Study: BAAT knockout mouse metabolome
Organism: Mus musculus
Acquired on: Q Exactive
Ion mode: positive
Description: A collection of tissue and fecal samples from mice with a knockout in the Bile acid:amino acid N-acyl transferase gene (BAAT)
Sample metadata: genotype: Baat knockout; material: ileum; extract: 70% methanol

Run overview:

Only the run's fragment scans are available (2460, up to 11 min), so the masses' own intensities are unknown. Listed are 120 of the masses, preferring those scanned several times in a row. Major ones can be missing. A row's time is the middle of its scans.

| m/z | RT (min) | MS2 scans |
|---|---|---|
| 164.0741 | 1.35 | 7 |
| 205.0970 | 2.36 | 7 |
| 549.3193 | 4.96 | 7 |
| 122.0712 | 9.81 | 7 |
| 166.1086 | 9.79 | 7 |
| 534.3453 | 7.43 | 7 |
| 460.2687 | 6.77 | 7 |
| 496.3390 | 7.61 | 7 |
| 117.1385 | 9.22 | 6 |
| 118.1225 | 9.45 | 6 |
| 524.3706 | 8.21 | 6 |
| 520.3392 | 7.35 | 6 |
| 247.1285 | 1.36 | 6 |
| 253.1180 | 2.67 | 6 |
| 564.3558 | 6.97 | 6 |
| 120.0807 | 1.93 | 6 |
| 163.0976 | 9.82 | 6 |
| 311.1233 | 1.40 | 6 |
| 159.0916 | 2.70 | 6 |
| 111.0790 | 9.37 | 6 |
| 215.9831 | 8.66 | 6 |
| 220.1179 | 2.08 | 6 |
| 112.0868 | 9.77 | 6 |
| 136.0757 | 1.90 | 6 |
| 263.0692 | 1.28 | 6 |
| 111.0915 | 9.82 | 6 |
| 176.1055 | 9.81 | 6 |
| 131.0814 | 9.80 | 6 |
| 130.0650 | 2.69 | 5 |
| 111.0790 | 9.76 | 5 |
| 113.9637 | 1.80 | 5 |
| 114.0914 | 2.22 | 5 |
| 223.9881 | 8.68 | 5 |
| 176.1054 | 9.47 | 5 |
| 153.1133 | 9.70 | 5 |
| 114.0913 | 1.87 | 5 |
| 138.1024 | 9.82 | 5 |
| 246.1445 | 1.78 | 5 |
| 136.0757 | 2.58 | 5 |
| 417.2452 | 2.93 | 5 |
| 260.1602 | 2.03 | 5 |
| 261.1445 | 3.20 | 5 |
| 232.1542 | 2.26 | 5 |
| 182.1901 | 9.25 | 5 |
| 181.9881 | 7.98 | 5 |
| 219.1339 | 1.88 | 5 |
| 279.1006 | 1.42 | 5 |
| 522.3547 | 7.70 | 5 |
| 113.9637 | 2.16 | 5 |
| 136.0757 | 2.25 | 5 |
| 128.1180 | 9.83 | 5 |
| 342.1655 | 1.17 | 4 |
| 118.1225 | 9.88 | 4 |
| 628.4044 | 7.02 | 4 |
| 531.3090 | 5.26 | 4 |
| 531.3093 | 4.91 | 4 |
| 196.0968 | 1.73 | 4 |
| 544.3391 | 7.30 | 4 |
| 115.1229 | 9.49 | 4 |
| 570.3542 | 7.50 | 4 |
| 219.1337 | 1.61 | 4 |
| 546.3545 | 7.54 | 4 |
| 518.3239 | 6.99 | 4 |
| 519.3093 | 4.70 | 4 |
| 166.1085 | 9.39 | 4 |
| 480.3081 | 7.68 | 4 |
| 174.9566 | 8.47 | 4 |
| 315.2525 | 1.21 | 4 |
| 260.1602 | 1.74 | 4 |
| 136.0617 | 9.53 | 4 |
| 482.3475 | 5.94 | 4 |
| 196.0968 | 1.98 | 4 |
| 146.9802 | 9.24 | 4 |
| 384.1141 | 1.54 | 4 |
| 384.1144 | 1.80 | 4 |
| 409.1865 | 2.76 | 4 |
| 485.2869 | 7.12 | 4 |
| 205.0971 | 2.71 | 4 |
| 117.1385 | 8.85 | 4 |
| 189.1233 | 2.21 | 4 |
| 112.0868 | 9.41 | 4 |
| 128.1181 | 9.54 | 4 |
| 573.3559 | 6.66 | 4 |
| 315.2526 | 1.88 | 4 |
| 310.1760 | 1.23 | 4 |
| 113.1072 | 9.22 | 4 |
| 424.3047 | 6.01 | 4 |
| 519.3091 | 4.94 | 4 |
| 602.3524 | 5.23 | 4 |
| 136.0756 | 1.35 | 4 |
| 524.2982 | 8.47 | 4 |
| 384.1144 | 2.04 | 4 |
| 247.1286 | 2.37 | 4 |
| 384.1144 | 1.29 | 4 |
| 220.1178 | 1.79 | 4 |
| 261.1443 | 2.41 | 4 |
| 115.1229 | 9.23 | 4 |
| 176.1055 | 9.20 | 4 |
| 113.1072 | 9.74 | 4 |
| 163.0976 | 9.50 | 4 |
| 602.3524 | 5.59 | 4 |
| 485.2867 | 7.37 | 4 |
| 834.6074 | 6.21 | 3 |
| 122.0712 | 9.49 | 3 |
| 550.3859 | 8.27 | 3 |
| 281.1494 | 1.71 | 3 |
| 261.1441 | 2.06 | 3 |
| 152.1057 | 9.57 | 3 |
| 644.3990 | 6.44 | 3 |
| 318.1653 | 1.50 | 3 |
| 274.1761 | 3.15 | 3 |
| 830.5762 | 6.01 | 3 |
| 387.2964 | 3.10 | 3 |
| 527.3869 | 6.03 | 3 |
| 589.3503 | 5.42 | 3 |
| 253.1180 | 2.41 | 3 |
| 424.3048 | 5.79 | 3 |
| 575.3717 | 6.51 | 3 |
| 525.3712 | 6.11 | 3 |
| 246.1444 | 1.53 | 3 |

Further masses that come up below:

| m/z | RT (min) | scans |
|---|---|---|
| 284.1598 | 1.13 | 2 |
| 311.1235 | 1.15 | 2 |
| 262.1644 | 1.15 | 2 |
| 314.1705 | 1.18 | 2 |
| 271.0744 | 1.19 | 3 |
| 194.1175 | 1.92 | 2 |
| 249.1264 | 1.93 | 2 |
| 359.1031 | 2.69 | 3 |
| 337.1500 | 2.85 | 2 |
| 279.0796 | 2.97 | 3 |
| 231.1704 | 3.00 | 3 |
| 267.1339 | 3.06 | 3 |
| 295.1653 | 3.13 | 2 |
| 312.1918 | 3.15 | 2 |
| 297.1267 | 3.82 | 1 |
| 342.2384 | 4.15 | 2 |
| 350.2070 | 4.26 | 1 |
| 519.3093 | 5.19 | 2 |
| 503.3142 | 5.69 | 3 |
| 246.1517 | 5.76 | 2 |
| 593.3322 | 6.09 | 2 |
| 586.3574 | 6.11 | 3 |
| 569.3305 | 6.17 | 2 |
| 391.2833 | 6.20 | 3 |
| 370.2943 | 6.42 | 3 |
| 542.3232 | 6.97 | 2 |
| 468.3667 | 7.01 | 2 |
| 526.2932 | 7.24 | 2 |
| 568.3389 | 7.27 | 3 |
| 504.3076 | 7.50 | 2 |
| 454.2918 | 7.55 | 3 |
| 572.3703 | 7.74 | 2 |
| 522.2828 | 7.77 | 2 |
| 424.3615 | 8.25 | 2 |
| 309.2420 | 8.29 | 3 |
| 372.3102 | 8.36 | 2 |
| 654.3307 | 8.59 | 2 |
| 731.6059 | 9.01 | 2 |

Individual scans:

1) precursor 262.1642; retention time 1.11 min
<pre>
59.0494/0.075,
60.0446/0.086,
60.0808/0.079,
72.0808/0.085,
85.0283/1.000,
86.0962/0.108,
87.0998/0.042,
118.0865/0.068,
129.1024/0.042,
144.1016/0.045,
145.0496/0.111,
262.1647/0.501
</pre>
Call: Level 3: CAR 5:0;O | C12H23NO5 | [M+H]+. The places of the oxygens and of any double bond are not determined.
Assigned peaks:
  59.0494: C3H7O+
  60.0446: C2H6NO+
  60.0808: C3H10N+
  72.0808: C4H10N+ loss of C8H14O5
  85.0283: C4H5O2+ loss of C8H19NO3
  86.0962: C5H12N+ loss of C7H12O5
  118.0865: C5H12NO2+ loss of C7H12O3
  144.1016: C7H14NO2+ loss of C5H10O3
  145.0496: C6H9O4+ loss of C6H15NO
  262.1647: C12H24NO5+ (precursor)

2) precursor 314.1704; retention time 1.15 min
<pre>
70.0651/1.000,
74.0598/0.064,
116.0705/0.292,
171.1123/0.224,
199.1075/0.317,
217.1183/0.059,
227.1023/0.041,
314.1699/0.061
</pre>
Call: Likely Thr-Pro-Pro, CC(O)C(N)C(=O)N1CCCC1C(=O)N1CCCC1C(=O)O or a close isomer (C14H23N3O5, [M+H]+). Confidence 0.75. Class: Polypeptides.
Assigned peaks:
  70.0651: C4H8N+
  74.0598: C3H8NO+
  116.0705: C5H10NO2+ loss of C9H14N2O3
  171.1123: C8H15N2O2+ loss of C6H9NO3
  199.1075: C9H15N2O3+ loss of C5H9NO2
  217.1183: C9H17N2O4+ loss of C5H7NO
  227.1023: C10H15N2O4+ loss of C4H9NO
  314.1699: C14H24N3O5+ (precursor)

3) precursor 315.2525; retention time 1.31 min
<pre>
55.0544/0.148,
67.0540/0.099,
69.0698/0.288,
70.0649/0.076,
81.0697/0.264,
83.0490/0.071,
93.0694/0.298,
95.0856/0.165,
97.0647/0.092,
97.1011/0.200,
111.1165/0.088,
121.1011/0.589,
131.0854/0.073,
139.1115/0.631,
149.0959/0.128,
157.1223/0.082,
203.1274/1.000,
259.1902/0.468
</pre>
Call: [M+H]+, C18H34O4, CCCCOC(=O)CCCCCCCCC(=O)OCCCC, Dibutyl sebacate [level 2]. Compound class: Lipids and lipid-like molecules > Fatty Acyls.
Assigned peaks:
  55.0544: C4H7+
  67.0540: C5H7+
  69.0698: C5H9+
  81.0697: C6H9+
  83.0490: C5H7O+
  93.0694: C7H9+
  95.0856: C7H11+
  97.0647: C6H9O+
  97.1011: C7H13+
  111.1165: C8H15+
  121.1011: C9H13+
  131.0854: C10H11+
  139.1115: C9H15O+ loss of C9H20O3
  149.0959: C10H13O+
  157.1223: C9H17O2+ from *CCCCC(=O)OCCCC
  203.1274: C10H19O4+ loss of C8H16
  259.1902: C14H27O4+ from *OC(=O)CCCCCCCCC(=O)OCCCC

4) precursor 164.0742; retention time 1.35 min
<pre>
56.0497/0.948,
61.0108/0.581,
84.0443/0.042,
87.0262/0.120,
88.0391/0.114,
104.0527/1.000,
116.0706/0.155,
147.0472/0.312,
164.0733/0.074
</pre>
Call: Neutral formula C6H13NO2S ([M+H]+); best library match Methionine methyl ester, SMILES NC(CCSC)C(=O)OC. Class: Organic acids and derivatives > Carboxylic acids and derivatives.
Assigned peaks:
  56.0497: C3H6N+ loss of C3H8O2S
  61.0108: C2H5S+ loss of C4H9NO2
  84.0443: C4H6NO+
  87.0262: C4H7S+ loss of C2H7NO2
  88.0391: C3H6NO2+ loss of C3H8S
  104.0527: C4H10NS+ loss of C2H4O2
  116.0706: C5H10NO2+ loss of CH4S
  147.0472: C6H11O2S+ loss of NH3
  164.0733: C6H14NO2S+ (precursor)

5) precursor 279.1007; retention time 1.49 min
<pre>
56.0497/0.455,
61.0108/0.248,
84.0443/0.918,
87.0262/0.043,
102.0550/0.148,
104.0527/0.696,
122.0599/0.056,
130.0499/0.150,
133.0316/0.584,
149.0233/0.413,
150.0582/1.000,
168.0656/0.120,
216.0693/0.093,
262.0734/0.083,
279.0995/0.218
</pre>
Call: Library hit: gamma-Glutamylmethionine; C10H18N2O5S; [M+H]+; CSCCC(NC(=O)CCC(N)C(=O)O)C(=O)O. Belongs to Organic acids and derivatives / Carboxylic acids and derivatives.
Assigned peaks:
  56.0497: C3H6N+
  61.0108: C2H5S+
  84.0443: C4H6NO+ loss of C6H13NO4S
  87.0262: C4H7S+ loss of C6H12N2O5
  102.0550: C4H8NO2+ from *CCC(N)C(=O)O
  104.0527: C4H10NS+ loss of C6H9NO5
  122.0599: C7H8NO+
  130.0499: C5H8NO3+ from *C(=O)CCC(N)C(=O)O
  133.0316: C5H9O2S+ from *C(CCSC)C(=O)O
  150.0582: C5H12NO2S+ from *NC(CCSC)C(=O)O
  168.0656: C8H10NO3+
  216.0693: C9H14NO3S+ loss of CH5NO2
  262.0734: C10H16NO5S+ loss of NH3
  279.0995: C10H19N2O5S+ (precursor)

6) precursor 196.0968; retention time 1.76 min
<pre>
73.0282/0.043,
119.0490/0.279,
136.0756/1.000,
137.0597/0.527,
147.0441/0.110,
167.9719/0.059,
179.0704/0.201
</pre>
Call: Neutral formula C10H13NO3 ([M+H]+); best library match Tyrosine methyl ester, SMILES COC(=O)C(N)Cc1ccc(O)cc1. (Carboxylic acids and derivatives).
Assigned peaks:
  119.0490: C8H7O+ loss of C2H7NO2
  136.0756: C8H10NO+ tyrosine immonium
  137.0597: C8H9O2+ loss of C2H5NO
  147.0441: C9H7O2+
  179.0704: C10H11O3+ loss of NH3

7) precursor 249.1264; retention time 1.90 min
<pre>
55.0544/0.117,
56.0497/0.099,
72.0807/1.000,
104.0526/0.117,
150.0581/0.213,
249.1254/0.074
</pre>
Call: Level 2: C10H20N2O3S | [M+H]+ | CSCCC(NC(=O)C(N)C(C)C)C(=O)O. Compound class: Carboxylic acids and derivatives.
Assigned peaks:
  55.0544: C4H7+ loss of C6H14N2O3S
  56.0497: C3H6N+ loss of C7H15NO3S
  72.0807: C4H10N+ valine immonium
  104.0526: C4H10NS+ loss of C6H11NO3
  150.0581: C5H12NO2S+ from *NC(CCSC)C(=O)O
  249.1254: C10H21N2O3S+ (precursor)

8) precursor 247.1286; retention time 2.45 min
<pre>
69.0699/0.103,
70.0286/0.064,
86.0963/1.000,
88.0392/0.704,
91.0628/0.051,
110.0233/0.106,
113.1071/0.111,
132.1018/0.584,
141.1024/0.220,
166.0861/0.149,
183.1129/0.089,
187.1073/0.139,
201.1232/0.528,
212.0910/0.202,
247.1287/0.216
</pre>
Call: C10H18N2O5, [M+H]+: aspartylleucine or an isomer (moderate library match). CC(C)CC(NC(=O)C(N)CC(=O)O)C(=O)O. Belongs to Carboxylic acids and derivatives.
Assigned peaks:
  69.0699: C5H9+ loss of C5H10N2O5
  70.0286: C3H4NO+ loss of C7H15NO4
  86.0963: C5H12N+ loss of C5H7NO5
  88.0392: C3H6NO2+ loss of C7H13NO3
  110.0233: C5H4NO2+
  113.1071: C6H13N2+ loss of C4H6O5
  132.1018: C6H14NO2+ loss of C4H5NO3
  141.1024: C7H13N2O+ loss of C3H6O4
  166.0861: C9H12NO2+
  183.1129: C9H15N2O2+ loss of CH2O2 + H2O
  187.1073: C8H15N2O3+ loss of C2H4O2
  201.1232: C9H17N2O3+ loss of CH2O2
  212.0910: C10H14NO4+ loss of H2O + NH3
  247.1287: C10H19N2O5+ (precursor)

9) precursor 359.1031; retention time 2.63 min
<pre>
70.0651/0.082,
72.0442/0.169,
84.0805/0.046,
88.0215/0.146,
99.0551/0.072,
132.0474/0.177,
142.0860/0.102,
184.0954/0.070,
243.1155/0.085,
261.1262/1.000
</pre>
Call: Likely Phosphopantetheine, CC(C)(COP(=O)(O)O)C(O)C(=O)NCCC(=O)NCCS (C11H23N2O7PS, [M+H]+). Confidence 0.79.
Assigned peaks:
  70.0651: C4H8N+
  72.0442: C3H6NO+
  84.0805: C5H10N+
  88.0215: C3H6NS+
  99.0551: C4H7N2O+
  132.0474: C5H10NOS+ from *CCC(=O)NCCS
  142.0860: C7H12NO2+
  261.1262: C11H21N2O3S+ from *CC(C)(C)C(O)C(=O)NCCC(=O)NCCS
Chance of each structure for C11H23N2O7PS [M+H]+:
  Phosphopantetheine, CC(C)(COP(=O)(O)O)C(O)C(=O)NCCC(=O)NCCS (0.79)
  something else (0.21)

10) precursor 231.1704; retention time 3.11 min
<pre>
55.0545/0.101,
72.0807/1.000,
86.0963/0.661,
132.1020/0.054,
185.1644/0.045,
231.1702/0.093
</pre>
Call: ValylIsoleucine, C11H22N2O3, [M+H]+, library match (level 2). SMILES C(N)(C(=O)NC(C(=O)O)C(C)CC)C(C)C Stereochemistry is not determined. Compound class: Carboxylic acids and derivatives.
Assigned peaks:
  55.0545: C4H7+ loss of C7H16N2O3
  72.0807: C4H10N+ loss of C7H13NO3
  86.0963: C5H12N+ loss of C6H11NO3
  132.1020: C6H14NO2+ loss of C5H9NO
  185.1644: C10H21N2O+ loss of CH2O2
  231.1702: C11H23N2O3+ (precursor)

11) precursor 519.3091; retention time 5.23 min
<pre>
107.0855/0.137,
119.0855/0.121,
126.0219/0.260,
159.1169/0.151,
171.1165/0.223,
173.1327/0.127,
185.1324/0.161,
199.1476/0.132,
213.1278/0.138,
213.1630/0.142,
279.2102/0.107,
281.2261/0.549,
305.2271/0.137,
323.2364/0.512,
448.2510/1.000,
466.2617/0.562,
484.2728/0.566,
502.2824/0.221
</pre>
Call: Likely CC(CC(=O)NCCS(=O)(=O)O)C1CCC2C3C(O)CC4CC(O)CCC4(C)C3CC(O)C12C or a close isomer (C25H43NO7S, [M+NH4]+). Confidence 0.87. Class: Steroids and steroid derivatives.
Assigned peaks:
  107.0855: C8H11+
  119.0855: C9H11+
  126.0219: C2H8NO3S+
  159.1169: C12H15+
  171.1165: C13H15+
  173.1327: C13H17+
  185.1324: C14H17+
  199.1476: C15H19+
  213.1278: C15H17O+
  213.1630: C16H21+
  281.2261: C21H29+
  305.2271: C23H29+
  448.2510: C25H38NO4S+
  466.2617: C25H40NO5S+ loss of 2 H2O + NH3
  484.2728: C25H42NO6S+ loss of H2O + NH3
  502.2824: C25H44NO7S+ loss of NH3
Chance of each structure for C25H43NO7S [M+NH4]+:
  CC(CC(=O)NCCS(=O)(=O)O)C1CCC2C3C(O)CC4CC(O)CCC4(C)C3CC(O)C12C (0.48)
  CC12CCC(O)CC1CC(O)C1C2CC(O)C2(C)C(CCCC(=O)NCCS(=O)(=O)O)CCC12 (0.12)
  something else (0.40)

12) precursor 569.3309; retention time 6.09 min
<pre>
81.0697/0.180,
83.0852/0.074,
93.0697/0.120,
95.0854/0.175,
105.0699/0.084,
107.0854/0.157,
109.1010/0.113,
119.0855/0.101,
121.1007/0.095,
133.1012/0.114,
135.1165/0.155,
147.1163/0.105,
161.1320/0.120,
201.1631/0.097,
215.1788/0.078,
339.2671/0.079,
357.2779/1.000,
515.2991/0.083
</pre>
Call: Likely CC(CCC(=O)O)C1CCC2C3C(O)CC4CC(OC5OC(C(=O)O)C(O)C(O)C5O)CCC4(C)C3CCC12C or a close isomer (C30H48O10, [M+H]+). Confidence 0.84. Class: Steroids and steroid derivatives.
Assigned peaks:
  81.0697: C6H9+
  83.0852: C6H11+
  93.0697: C7H9+
  95.0854: C7H11+
  105.0699: C8H9+
  107.0854: C8H11+
  109.1010: C8H13+
  119.0855: C9H11+
  121.1007: C9H13+
  133.1012: C10H13+
  135.1165: C10H15+
  147.1163: C11H15+
  161.1320: C12H17+
  201.1631: C15H21+
  215.1788: C16H23+
  339.2671: C24H35O+
  357.2779: C24H37O2+
  515.2991: C30H43O7+ loss of 3 H2O

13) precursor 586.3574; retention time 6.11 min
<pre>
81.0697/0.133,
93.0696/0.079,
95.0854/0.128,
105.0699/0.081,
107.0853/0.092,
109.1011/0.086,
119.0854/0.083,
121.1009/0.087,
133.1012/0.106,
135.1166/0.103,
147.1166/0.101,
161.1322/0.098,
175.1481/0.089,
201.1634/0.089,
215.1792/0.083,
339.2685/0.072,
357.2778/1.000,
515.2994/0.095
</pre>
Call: Comes out with scan 12, and the two masses fit one molecule, C30H48O10, as [M+H]+ there and [M+NH4]+ here. Going by this scan only: [M+NH4]+ of C30H48O10; a weak lead is chenodeoxycholoyl-24-O-(beta-glucuronate), CC(CCC(=O)OC1OC(C(=O)O)C(O)C(O)C1O)C1CCC2C3C(O)CC4CC(O)CCC4(C)C3CCC12C or something close to it. Confidence 0.52. Class: Steroids and steroid derivatives.
Assigned peaks:
  81.0697: C6H9+
  93.0696: C7H9+
  95.0854: C7H11+
  105.0699: C8H9+
  107.0853: C8H11+
  109.1011: C8H13+
  119.0854: C9H11+
  121.1009: C9H13+
  133.1012: C10H13+
  135.1166: C10H15+
  147.1166: C11H15+
  161.1322: C12H17+
  175.1481: C13H19+
  201.1634: C15H21+
  215.1792: C16H23+
  357.2778: C24H37O2+
  515.2994: C30H43O7+
Chance of each structure for C30H48O10 [M+NH4]+:
  chenodeoxycholoyl-24-O-(beta-glucuronate), CC(CCC(=O)OC1OC(C(=O)O)C(O)C(O)C1O)C1CCC2C3C(O)CC4CC(O)CCC4(C)C3CCC12C (0.22)
  hyodeoxycholate 6-O-(beta-glucuronate), CC(CCC(=O)O)C1CCC2C3CC(OC4OC(C(=O)O)C(O)C(O)C4O)C4CC(O)CCC4(C)C3CCC12C (0.13)
  hyodeoxycholoyl-24-O-(beta-glucuronate), CC(CCC(=O)OC1OC(C(=O)O)C(O)C(O)C1O)C1CCC2C3CC(O)C4CC(O)CCC4(C)C3CCC12C (0.08)
  deoxycholoyl-24-O-(beta-glucuronate), CC(CCC(=O)OC1OC(C(=O)O)C(O)C(O)C1O)C1CCC2C3CCC4CC(O)CCC4(C)C3CC(O)C12C (0.08)
  CC(CCC(=O)O)C1CCC2C3C(O)CC4CC(OC5OC(C(=O)O)C(O)C(O)C5O)CCC4(C)C3CCC12C (0.06)
  something else (0.43)

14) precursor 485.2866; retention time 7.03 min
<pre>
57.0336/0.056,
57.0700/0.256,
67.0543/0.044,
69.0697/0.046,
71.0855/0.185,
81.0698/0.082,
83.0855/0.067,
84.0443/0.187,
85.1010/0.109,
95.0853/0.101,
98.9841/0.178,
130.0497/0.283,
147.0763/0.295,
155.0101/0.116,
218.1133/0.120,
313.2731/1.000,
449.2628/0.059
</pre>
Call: Probably LPG 16:0, C22H45O9P, as [M+H]+. Confidence 0.71.
Assigned peaks:
  57.0336: C3H5O+
  57.0700: C4H9+
  67.0543: C5H7+
  69.0697: C5H9+
  71.0855: C5H11+
  81.0698: C6H9+
  83.0855: C6H11+
  85.1010: C6H13+
  95.0853: C7H11+
  98.9841: H4O4P+
  155.0101: C3H8O5P+
  313.2731: C19H37O3+ loss of C3H9O6P

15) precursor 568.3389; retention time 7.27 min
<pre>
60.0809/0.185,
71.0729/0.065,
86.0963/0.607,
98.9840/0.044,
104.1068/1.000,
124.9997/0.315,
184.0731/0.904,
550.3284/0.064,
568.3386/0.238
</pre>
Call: Fragments are those of a lysophosphatidylcholine. Mass fits LPC 22:6, C30H50NO7P, as [M+H]+.
Assigned peaks:
  60.0809: C3H10N+
  86.0963: C5H12N+
  98.9840: H4O4P+
  104.1068: C5H14NO+
  124.9997: C2H6O4P+
  184.0731: C5H15NO4P+
  550.3284: C30H49NO6P+ loss of H2O
  568.3386: C30H51NO7P+ (precursor)

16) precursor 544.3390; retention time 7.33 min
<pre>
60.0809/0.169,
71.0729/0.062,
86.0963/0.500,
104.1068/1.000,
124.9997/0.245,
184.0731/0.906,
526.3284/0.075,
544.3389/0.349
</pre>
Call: [M+H]+ of LPC 20:4, C28H50NO7P (rule-based lipid annotation).
Assigned peaks:
  60.0809: C3H10N+
  86.0963: C5H12N+
  104.1068: C5H14NO+
  124.9997: C2H6O4P+
  184.0731: C5H15NO4P+
  526.3284: C28H49NO6P+ loss of H2O
  544.3389: C28H51NO7P+ (precursor)

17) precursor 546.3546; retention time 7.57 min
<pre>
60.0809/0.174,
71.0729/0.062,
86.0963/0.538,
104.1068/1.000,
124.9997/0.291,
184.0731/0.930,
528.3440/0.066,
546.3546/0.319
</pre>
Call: Fragments are those of a lysophosphatidylcholine. Mass fits LPC 20:3, C28H52NO7P, as [M+H]+.
Assigned peaks:
  60.0809: C3H10N+
  86.0963: C5H12N+
  104.1068: C5H14NO+
  124.9997: C2H6O4P+
  184.0731: C5H15NO4P+
  528.3440: C28H51NO6P+ loss of H2O
  546.3546: C28H53NO7P+ (precursor)

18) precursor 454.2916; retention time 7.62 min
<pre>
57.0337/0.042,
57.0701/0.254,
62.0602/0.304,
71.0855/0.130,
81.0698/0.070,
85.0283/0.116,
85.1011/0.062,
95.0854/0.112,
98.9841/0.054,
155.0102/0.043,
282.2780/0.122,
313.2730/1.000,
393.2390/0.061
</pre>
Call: lysophosphatidylethanolamine; LPE 16:0; C21H44NO7P; [M+H]+.
Assigned peaks:
  57.0337: C3H5O+
  57.0701: C4H9+
  62.0602: C2H8NO+
  71.0855: C5H11+
  81.0698: C6H9+
  85.0283: C4H5O2+
  85.1011: C6H13+
  95.0854: C7H11+
  98.9841: H4O4P+
  155.0102: C3H8O5P+
  282.2780: C18H36NO+ loss of C3H9O6P
  313.2730: C19H37O3+ loss of C2H8NO4P
  393.2390: C19H38O6P+ loss of C2H7NO

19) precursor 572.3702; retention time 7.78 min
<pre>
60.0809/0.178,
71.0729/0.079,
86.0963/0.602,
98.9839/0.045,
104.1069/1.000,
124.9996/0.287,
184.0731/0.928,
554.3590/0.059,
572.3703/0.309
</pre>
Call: LPC 22:4, C30H54NO7P, [M+H]+; lysophosphatidylcholine by its class-specific fragments.
Assigned peaks:
  60.0809: C3H10N+
  86.0963: C5H12N+
  98.9839: H4O4P+
  104.1069: C5H14NO+
  124.9996: C2H6O4P+
  184.0731: C5H15NO4P+
  554.3590: C30H53NO6P+ loss of H2O
  572.3703: C30H55NO7P+ (precursor)

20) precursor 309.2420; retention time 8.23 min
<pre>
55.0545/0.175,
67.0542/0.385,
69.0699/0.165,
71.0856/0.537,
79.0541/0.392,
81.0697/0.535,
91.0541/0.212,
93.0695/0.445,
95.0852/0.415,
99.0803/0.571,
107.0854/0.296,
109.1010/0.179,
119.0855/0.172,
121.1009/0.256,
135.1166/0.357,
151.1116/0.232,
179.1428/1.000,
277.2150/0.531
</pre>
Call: A weak lead: FA 18:3;O methyl ester, C19H32O3, [M+H]+. Confidence 0.64.
Assigned peaks:
  55.0545: C4H7+
  67.0542: C5H7+
  69.0699: C5H9+
  71.0856: C5H11+
  79.0541: C6H7+
  81.0697: C6H9+
  91.0541: C7H7+
  93.0695: C7H9+
  95.0852: C7H11+
  99.0803: C6H11O+
  107.0854: C8H11+
  109.1010: C8H13+
  119.0855: C9H11+ loss of C10H22O3
  121.1009: C9H13+ loss of C10H20O3
  135.1166: C10H15+ loss of C9H18O3
  151.1116: C10H15O+ loss of C9H18O2
  179.1428: C12H19O+ loss of C7H14O2
  277.2150: C18H29O2+ loss of CH4O

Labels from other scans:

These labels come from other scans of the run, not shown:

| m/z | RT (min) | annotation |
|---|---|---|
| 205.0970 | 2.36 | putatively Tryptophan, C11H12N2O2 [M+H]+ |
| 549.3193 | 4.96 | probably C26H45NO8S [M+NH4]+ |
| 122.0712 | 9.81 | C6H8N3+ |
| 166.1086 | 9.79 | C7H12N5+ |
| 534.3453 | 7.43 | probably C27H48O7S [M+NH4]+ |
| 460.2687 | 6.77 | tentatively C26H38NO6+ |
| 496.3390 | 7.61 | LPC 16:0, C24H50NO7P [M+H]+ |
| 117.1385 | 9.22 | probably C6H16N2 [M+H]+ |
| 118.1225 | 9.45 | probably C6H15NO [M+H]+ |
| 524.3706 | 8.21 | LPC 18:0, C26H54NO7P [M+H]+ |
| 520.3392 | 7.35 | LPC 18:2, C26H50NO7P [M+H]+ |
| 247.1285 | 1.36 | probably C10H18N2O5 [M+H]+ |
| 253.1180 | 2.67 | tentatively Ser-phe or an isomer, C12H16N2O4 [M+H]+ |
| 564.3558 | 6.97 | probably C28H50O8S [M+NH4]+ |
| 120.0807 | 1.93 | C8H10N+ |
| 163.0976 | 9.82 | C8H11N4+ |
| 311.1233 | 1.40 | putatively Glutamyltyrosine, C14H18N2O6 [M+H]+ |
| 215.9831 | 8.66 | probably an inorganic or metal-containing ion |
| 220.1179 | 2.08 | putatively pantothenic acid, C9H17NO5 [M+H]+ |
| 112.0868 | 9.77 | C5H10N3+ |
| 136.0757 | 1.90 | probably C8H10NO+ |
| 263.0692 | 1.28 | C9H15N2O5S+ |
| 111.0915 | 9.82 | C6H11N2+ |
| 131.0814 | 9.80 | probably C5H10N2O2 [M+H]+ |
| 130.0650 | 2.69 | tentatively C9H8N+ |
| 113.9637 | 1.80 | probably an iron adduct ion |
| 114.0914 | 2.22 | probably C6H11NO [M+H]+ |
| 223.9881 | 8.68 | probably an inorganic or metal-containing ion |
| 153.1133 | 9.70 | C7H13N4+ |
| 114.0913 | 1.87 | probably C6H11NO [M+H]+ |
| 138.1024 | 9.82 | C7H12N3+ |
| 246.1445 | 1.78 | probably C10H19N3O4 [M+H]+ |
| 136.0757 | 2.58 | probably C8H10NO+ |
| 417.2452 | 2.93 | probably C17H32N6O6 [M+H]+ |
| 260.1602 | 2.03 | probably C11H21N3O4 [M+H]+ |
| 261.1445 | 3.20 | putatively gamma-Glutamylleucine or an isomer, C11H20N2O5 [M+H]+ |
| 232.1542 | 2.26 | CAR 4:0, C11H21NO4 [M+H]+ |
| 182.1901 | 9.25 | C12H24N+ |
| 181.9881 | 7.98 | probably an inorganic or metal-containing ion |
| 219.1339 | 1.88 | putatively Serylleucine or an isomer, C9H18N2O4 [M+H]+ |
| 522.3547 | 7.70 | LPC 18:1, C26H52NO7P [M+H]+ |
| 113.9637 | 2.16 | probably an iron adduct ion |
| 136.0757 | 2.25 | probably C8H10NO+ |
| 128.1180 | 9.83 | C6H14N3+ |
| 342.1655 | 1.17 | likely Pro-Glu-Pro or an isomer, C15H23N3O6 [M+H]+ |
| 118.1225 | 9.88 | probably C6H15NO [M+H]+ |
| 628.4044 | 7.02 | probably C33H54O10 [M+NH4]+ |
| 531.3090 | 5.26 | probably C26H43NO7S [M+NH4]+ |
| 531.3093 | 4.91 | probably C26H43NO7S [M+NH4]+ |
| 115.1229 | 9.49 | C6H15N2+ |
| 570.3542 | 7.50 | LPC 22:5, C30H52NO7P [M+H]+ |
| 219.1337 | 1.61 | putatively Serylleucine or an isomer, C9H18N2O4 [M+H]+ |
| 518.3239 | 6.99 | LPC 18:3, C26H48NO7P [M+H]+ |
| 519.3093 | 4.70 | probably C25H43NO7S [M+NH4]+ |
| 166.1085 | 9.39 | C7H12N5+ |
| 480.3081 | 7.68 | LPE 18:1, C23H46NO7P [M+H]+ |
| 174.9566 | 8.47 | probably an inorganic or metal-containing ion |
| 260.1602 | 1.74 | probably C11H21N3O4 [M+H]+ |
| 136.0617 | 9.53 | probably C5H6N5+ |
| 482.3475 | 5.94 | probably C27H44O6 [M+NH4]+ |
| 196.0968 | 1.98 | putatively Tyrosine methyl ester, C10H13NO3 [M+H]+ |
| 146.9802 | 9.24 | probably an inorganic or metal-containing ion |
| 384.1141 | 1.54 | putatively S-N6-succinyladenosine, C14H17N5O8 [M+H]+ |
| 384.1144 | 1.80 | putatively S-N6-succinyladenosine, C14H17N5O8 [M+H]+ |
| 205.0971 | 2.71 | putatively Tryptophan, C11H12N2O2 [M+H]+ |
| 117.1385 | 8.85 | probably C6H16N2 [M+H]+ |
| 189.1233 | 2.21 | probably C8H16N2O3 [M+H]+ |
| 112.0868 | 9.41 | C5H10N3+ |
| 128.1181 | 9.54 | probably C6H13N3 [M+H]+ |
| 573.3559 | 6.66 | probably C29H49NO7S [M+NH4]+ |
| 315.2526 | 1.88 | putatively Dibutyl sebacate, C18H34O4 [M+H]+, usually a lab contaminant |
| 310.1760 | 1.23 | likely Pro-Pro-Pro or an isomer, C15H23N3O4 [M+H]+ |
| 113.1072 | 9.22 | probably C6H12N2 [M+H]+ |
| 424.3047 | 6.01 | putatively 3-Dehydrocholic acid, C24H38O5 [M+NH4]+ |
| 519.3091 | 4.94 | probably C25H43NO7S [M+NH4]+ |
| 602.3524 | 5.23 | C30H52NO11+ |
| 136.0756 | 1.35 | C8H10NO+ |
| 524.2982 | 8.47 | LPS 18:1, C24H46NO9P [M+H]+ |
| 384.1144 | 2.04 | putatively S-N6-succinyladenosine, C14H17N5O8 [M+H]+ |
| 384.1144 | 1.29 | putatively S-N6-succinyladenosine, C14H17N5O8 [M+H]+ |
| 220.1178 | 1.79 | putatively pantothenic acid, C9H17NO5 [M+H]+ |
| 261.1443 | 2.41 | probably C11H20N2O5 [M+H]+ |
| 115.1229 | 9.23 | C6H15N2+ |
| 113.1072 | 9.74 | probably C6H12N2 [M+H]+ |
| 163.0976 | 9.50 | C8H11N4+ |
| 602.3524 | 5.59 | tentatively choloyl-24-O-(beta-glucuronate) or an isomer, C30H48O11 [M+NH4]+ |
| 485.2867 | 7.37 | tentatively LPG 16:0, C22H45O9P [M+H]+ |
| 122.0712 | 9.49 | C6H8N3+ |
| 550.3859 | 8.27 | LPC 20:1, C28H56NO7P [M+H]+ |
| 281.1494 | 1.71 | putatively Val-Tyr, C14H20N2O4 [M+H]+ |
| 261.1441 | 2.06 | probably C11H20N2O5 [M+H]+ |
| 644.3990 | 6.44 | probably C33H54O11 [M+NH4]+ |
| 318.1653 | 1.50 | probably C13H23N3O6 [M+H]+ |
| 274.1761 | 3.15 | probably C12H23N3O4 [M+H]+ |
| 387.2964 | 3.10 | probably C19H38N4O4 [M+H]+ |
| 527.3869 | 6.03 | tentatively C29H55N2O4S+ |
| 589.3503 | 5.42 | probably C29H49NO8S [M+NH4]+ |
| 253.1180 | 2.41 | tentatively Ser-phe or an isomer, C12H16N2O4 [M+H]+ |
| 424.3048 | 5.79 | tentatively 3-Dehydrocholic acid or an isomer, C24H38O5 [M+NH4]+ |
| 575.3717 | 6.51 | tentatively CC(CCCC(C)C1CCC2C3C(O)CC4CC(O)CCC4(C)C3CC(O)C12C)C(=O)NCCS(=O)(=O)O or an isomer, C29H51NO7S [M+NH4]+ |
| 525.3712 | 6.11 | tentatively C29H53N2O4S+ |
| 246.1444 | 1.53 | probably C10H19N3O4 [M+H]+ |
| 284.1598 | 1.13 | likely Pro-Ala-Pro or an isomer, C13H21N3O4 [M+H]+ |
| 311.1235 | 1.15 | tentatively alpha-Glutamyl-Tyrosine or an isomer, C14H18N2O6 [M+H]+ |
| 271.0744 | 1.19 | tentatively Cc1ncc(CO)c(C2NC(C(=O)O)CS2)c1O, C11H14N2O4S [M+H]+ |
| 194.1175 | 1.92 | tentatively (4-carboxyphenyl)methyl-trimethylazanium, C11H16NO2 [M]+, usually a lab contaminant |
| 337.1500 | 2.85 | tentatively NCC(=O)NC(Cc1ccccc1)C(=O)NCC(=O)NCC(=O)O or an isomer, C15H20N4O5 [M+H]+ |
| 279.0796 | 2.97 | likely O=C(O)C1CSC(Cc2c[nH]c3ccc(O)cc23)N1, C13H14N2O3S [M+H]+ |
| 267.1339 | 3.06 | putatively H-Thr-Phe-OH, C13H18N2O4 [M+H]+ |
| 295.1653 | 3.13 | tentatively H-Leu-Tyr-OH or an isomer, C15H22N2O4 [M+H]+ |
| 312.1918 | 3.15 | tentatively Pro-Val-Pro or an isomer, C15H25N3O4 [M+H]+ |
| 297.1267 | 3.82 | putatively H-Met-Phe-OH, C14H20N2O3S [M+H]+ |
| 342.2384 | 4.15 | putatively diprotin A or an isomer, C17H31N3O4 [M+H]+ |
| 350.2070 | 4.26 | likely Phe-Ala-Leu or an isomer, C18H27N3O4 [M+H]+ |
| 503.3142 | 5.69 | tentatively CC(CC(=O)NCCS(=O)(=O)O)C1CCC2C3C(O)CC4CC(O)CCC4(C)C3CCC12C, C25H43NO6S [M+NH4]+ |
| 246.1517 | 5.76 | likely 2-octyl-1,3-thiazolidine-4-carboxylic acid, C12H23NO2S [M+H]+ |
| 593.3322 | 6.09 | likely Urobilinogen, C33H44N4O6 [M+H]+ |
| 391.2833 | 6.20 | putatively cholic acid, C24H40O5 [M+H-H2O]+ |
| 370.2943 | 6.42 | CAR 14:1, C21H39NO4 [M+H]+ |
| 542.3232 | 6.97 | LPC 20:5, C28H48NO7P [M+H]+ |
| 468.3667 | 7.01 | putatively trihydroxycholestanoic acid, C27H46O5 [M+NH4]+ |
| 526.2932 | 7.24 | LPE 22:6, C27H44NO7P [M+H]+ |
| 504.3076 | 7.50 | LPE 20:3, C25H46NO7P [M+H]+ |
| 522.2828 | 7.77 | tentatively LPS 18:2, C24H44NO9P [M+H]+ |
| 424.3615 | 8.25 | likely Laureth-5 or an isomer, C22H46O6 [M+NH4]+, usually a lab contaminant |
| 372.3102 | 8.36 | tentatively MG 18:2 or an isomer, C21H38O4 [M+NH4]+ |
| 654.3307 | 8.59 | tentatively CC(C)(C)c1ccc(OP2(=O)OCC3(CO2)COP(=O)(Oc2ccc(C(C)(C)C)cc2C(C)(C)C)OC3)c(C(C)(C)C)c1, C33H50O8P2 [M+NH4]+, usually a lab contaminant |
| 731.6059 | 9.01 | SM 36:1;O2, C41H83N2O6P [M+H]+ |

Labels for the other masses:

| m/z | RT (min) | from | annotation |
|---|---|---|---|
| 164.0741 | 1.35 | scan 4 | putatively Methionine methyl ester, C6H13NO2S [M+H]+ |
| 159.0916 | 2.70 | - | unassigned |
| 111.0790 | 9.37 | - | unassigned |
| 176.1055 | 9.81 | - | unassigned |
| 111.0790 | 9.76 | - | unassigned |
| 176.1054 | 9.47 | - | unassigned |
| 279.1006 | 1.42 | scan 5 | putatively gamma-Glutamylmethionine, C10H18N2O5S [M+H]+ |
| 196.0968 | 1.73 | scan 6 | putatively Tyrosine methyl ester, C10H13NO3 [M+H]+ |
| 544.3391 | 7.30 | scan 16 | LPC 20:4, C28H50NO7P [M+H]+ |
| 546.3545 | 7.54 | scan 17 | LPC 20:3, C28H52NO7P [M+H]+ |
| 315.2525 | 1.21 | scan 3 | putatively Dibutyl sebacate, C18H34O4 [M+H]+, usually a lab contaminant |
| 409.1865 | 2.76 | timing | probably [2M+H]+ of the molecule that gives 205.0971 (putatively Tryptophan) |
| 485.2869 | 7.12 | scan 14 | likely LPG 16:0, C22H45O9P [M+H]+ |
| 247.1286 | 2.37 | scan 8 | tentatively aspartylleucine or an isomer, C10H18N2O5 [M+H]+ |
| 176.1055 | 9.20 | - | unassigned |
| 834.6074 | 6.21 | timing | probably [2M+NH4]+ of the molecule that gives 391.2833 (putatively cholic acid) |
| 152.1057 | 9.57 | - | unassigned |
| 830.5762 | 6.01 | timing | probably [2M+NH4]+ of the molecule that gives 424.3047 (putatively 3-Dehydrocholic acid) |
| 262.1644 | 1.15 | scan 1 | CAR 5:0;O, C12H23NO5 [M+H]+ |
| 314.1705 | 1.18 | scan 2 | likely Thr-Pro-Pro or an isomer, C14H23N3O5 [M+H]+ |
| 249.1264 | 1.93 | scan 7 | putatively CSCCC(NC(=O)C(N)C(C)C)C(=O)O, C10H20N2O3S [M+H]+ |
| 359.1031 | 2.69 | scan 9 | likely Phosphopantetheine, C11H23N2O7PS [M+H]+ |
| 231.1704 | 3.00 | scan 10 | putatively ValylIsoleucine or an isomer, C11H22N2O3 [M+H]+ |
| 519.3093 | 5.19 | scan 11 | likely CC(CC(=O)NCCS(=O)(=O)O)C1CCC2C3C(O)CC4CC(O)CCC4(C)C3CC(O)C12C or an isomer, C25H43NO7S [M+NH4]+ |
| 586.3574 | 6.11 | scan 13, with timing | tentatively chenodeoxycholoyl-24-O-(beta-glucuronate) or an isomer, C30H48O10 [M+NH4]+, though it may just be [M+NH4]+ of the molecule that gives 569.3305 (C30H48O10) |
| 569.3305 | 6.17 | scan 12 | likely CC(CCC(=O)O)C1CCC2C3C(O)CC4CC(OC5OC(C(=O)O)C(O)C(O)C5O)CCC4(C)C3CCC12C or an isomer, C30H48O10 [M+H]+ |
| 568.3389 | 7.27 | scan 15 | LPC 22:6, C30H50NO7P [M+H]+ |
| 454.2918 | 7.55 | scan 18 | LPE 16:0, C21H44NO7P [M+H]+ |
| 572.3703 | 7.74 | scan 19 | LPC 22:4, C30H54NO7P [M+H]+ |
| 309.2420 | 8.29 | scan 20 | tentatively FA 18:3;O methyl ester, C19H32O3 [M+H]+ |

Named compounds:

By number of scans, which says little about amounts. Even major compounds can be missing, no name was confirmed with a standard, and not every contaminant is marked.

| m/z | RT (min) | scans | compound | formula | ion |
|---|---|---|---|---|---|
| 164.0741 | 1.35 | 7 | putatively Methionine methyl ester | C6H13NO2S | [M+H]+ |
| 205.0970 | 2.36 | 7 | putatively Tryptophan | C11H12N2O2 | [M+H]+ |
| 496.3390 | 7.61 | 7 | LPC 16:0 | C24H50NO7P | [M+H]+ |
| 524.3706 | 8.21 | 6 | LPC 18:0 | C26H54NO7P | [M+H]+ |
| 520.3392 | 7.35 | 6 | LPC 18:2 | C26H50NO7P | [M+H]+ |
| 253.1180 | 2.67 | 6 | tentatively Ser-phe or an isomer | C12H16N2O4 | [M+H]+ |
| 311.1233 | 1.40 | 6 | putatively Glutamyltyrosine | C14H18N2O6 | [M+H]+ |
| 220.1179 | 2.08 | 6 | putatively pantothenic acid | C9H17NO5 | [M+H]+ |
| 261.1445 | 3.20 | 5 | putatively gamma-Glutamylleucine or an isomer | C11H20N2O5 | [M+H]+ |
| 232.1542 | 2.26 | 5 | CAR 4:0 | C11H21NO4 | [M+H]+ |
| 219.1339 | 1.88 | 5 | putatively Serylleucine or an isomer | C9H18N2O4 | [M+H]+ |
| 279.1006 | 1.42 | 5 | putatively gamma-Glutamylmethionine | C10H18N2O5S | [M+H]+ |
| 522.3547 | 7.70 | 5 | LPC 18:1 | C26H52NO7P | [M+H]+ |
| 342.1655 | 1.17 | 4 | likely Pro-Glu-Pro or an isomer | C15H23N3O6 | [M+H]+ |
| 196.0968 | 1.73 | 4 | putatively Tyrosine methyl ester | C10H13NO3 | [M+H]+ |
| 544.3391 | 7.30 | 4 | LPC 20:4 | C28H50NO7P | [M+H]+ |
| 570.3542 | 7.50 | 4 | LPC 22:5 | C30H52NO7P | [M+H]+ |
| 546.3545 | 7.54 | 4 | LPC 20:3 | C28H52NO7P | [M+H]+ |
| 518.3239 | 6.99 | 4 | LPC 18:3 | C26H48NO7P | [M+H]+ |
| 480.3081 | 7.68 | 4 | LPE 18:1 | C23H46NO7P | [M+H]+ |
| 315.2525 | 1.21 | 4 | putatively Dibutyl sebacate, usually a lab contaminant | C18H34O4 | [M+H]+ |
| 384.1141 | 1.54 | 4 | putatively S-N6-succinyladenosine | C14H17N5O8 | [M+H]+ |
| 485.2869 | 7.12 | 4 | likely LPG 16:0 | C22H45O9P | [M+H]+ |
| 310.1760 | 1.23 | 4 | likely Pro-Pro-Pro or an isomer | C15H23N3O4 | [M+H]+ |
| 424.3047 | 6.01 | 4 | putatively 3-Dehydrocholic acid | C24H38O5 | [M+NH4]+ |
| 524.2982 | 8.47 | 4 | LPS 18:1 | C24H46NO9P | [M+H]+ |
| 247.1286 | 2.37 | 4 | tentatively aspartylleucine or an isomer | C10H18N2O5 | [M+H]+ |
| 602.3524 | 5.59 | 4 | tentatively choloyl-24-O-(beta-glucuronate) or an isomer | C30H48O11 | [M+NH4]+ |
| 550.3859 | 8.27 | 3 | LPC 20:1 | C28H56NO7P | [M+H]+ |
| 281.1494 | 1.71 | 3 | putatively Val-Tyr | C14H20N2O4 | [M+H]+ |
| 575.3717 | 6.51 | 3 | tentatively CC(CCCC(C)C1CCC2C3C(O)CC4CC(O)CCC4(C)C3CC(O)C12C)C(=O)NCCS(=O)(=O)O or an isomer | C29H51NO7S | [M+NH4]+ |
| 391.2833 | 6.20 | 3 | putatively cholic acid | C24H40O5 | [M+H-H2O]+ |
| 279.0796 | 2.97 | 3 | likely O=C(O)C1CSC(Cc2c[nH]c3ccc(O)cc23)N1 | C13H14N2O3S | [M+H]+ |
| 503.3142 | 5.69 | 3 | tentatively CC(CC(=O)NCCS(=O)(=O)O)C1CCC2C3C(O)CC4CC(O)CCC4(C)C3CCC12C | C25H43NO6S | [M+NH4]+ |
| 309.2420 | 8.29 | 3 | tentatively FA 18:3;O methyl ester | C19H32O3 | [M+H]+ |
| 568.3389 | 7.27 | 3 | LPC 22:6 | C30H50NO7P | [M+H]+ |
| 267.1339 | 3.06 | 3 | putatively H-Thr-Phe-OH | C13H18N2O4 | [M+H]+ |
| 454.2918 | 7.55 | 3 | LPE 16:0 | C21H44NO7P | [M+H]+ |
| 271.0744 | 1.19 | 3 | tentatively Cc1ncc(CO)c(C2NC(C(=O)O)CS2)c1O | C11H14N2O4S | [M+H]+ |
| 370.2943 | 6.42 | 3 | CAR 14:1 | C21H39NO4 | [M+H]+ |
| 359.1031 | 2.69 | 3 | likely Phosphopantetheine | C11H23N2O7PS | [M+H]+ |
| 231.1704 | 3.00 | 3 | putatively ValylIsoleucine or an isomer | C11H22N2O3 | [M+H]+ |
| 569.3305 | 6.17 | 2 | likely CC(CCC(=O)O)C1CCC2C3C(O)CC4CC(OC5OC(C(=O)O)C(O)C(O)C5O)CCC4(C)C3CCC12C or an isomer | C30H48O10 | [M+H]+ |
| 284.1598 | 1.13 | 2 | likely Pro-Ala-Pro or an isomer | C13H21N3O4 | [M+H]+ |
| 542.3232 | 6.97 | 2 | LPC 20:5 | C28H48NO7P | [M+H]+ |
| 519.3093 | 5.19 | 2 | likely CC(CC(=O)NCCS(=O)(=O)O)C1CCC2C3C(O)CC4CC(O)CCC4(C)C3CC(O)C12C or an isomer | C25H43NO7S | [M+NH4]+ |
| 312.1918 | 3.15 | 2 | tentatively Pro-Val-Pro or an isomer | C15H25N3O4 | [M+H]+ |
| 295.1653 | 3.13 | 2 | tentatively H-Leu-Tyr-OH or an isomer | C15H22N2O4 | [M+H]+ |
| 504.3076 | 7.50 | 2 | LPE 20:3 | C25H46NO7P | [M+H]+ |
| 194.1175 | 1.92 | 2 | tentatively (4-carboxyphenyl)methyl-trimethylazanium, usually a lab contaminant | C11H16NO2 | [M]+ |
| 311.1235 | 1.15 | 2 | tentatively alpha-Glutamyl-Tyrosine or an isomer | C14H18N2O6 | [M+H]+ |
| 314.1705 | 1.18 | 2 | likely Thr-Pro-Pro or an isomer | C14H23N3O5 | [M+H]+ |
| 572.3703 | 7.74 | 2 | LPC 22:4 | C30H54NO7P | [M+H]+ |
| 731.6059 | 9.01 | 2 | SM 36:1;O2 | C41H83N2O6P | [M+H]+ |
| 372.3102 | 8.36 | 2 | tentatively MG 18:2 or an isomer | C21H38O4 | [M+NH4]+ |
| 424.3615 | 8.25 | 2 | likely Laureth-5 or an isomer, usually a lab contaminant | C22H46O6 | [M+NH4]+ |
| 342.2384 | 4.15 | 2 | putatively diprotin A or an isomer | C17H31N3O4 | [M+H]+ |
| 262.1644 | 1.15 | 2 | CAR 5:0;O | C12H23NO5 | [M+H]+ |
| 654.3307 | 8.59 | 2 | tentatively CC(C)(C)c1ccc(OP2(=O)OCC3(CO2)COP(=O)(Oc2ccc(C(C)(C)C)cc2C(C)(C)C)OC3)c(C(C)(C)C)c1, usually a lab contaminant | C33H50O8P2 | [M+NH4]+ |
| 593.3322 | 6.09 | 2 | likely Urobilinogen | C33H44N4O6 | [M+H]+ |
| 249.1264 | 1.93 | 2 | putatively CSCCC(NC(=O)C(N)C(C)C)C(=O)O | C10H20N2O3S | [M+H]+ |
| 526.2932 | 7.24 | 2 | LPE 22:6 | C27H44NO7P | [M+H]+ |
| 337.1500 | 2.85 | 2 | tentatively NCC(=O)NC(Cc1ccccc1)C(=O)NCC(=O)NCC(=O)O or an isomer | C15H20N4O5 | [M+H]+ |
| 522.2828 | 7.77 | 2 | tentatively LPS 18:2 | C24H44NO9P | [M+H]+ |
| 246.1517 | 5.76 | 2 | likely 2-octyl-1,3-thiazolidine-4-carboxylic acid | C12H23NO2S | [M+H]+ |
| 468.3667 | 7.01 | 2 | putatively trihydroxycholestanoic acid | C27H46O5 | [M+NH4]+ |
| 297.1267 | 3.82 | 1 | putatively H-Met-Phe-OH | C14H20N2O3S | [M+H]+ |
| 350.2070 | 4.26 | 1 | likely Phe-Ala-Leu or an isomer | C18H27N3O4 | [M+H]+ |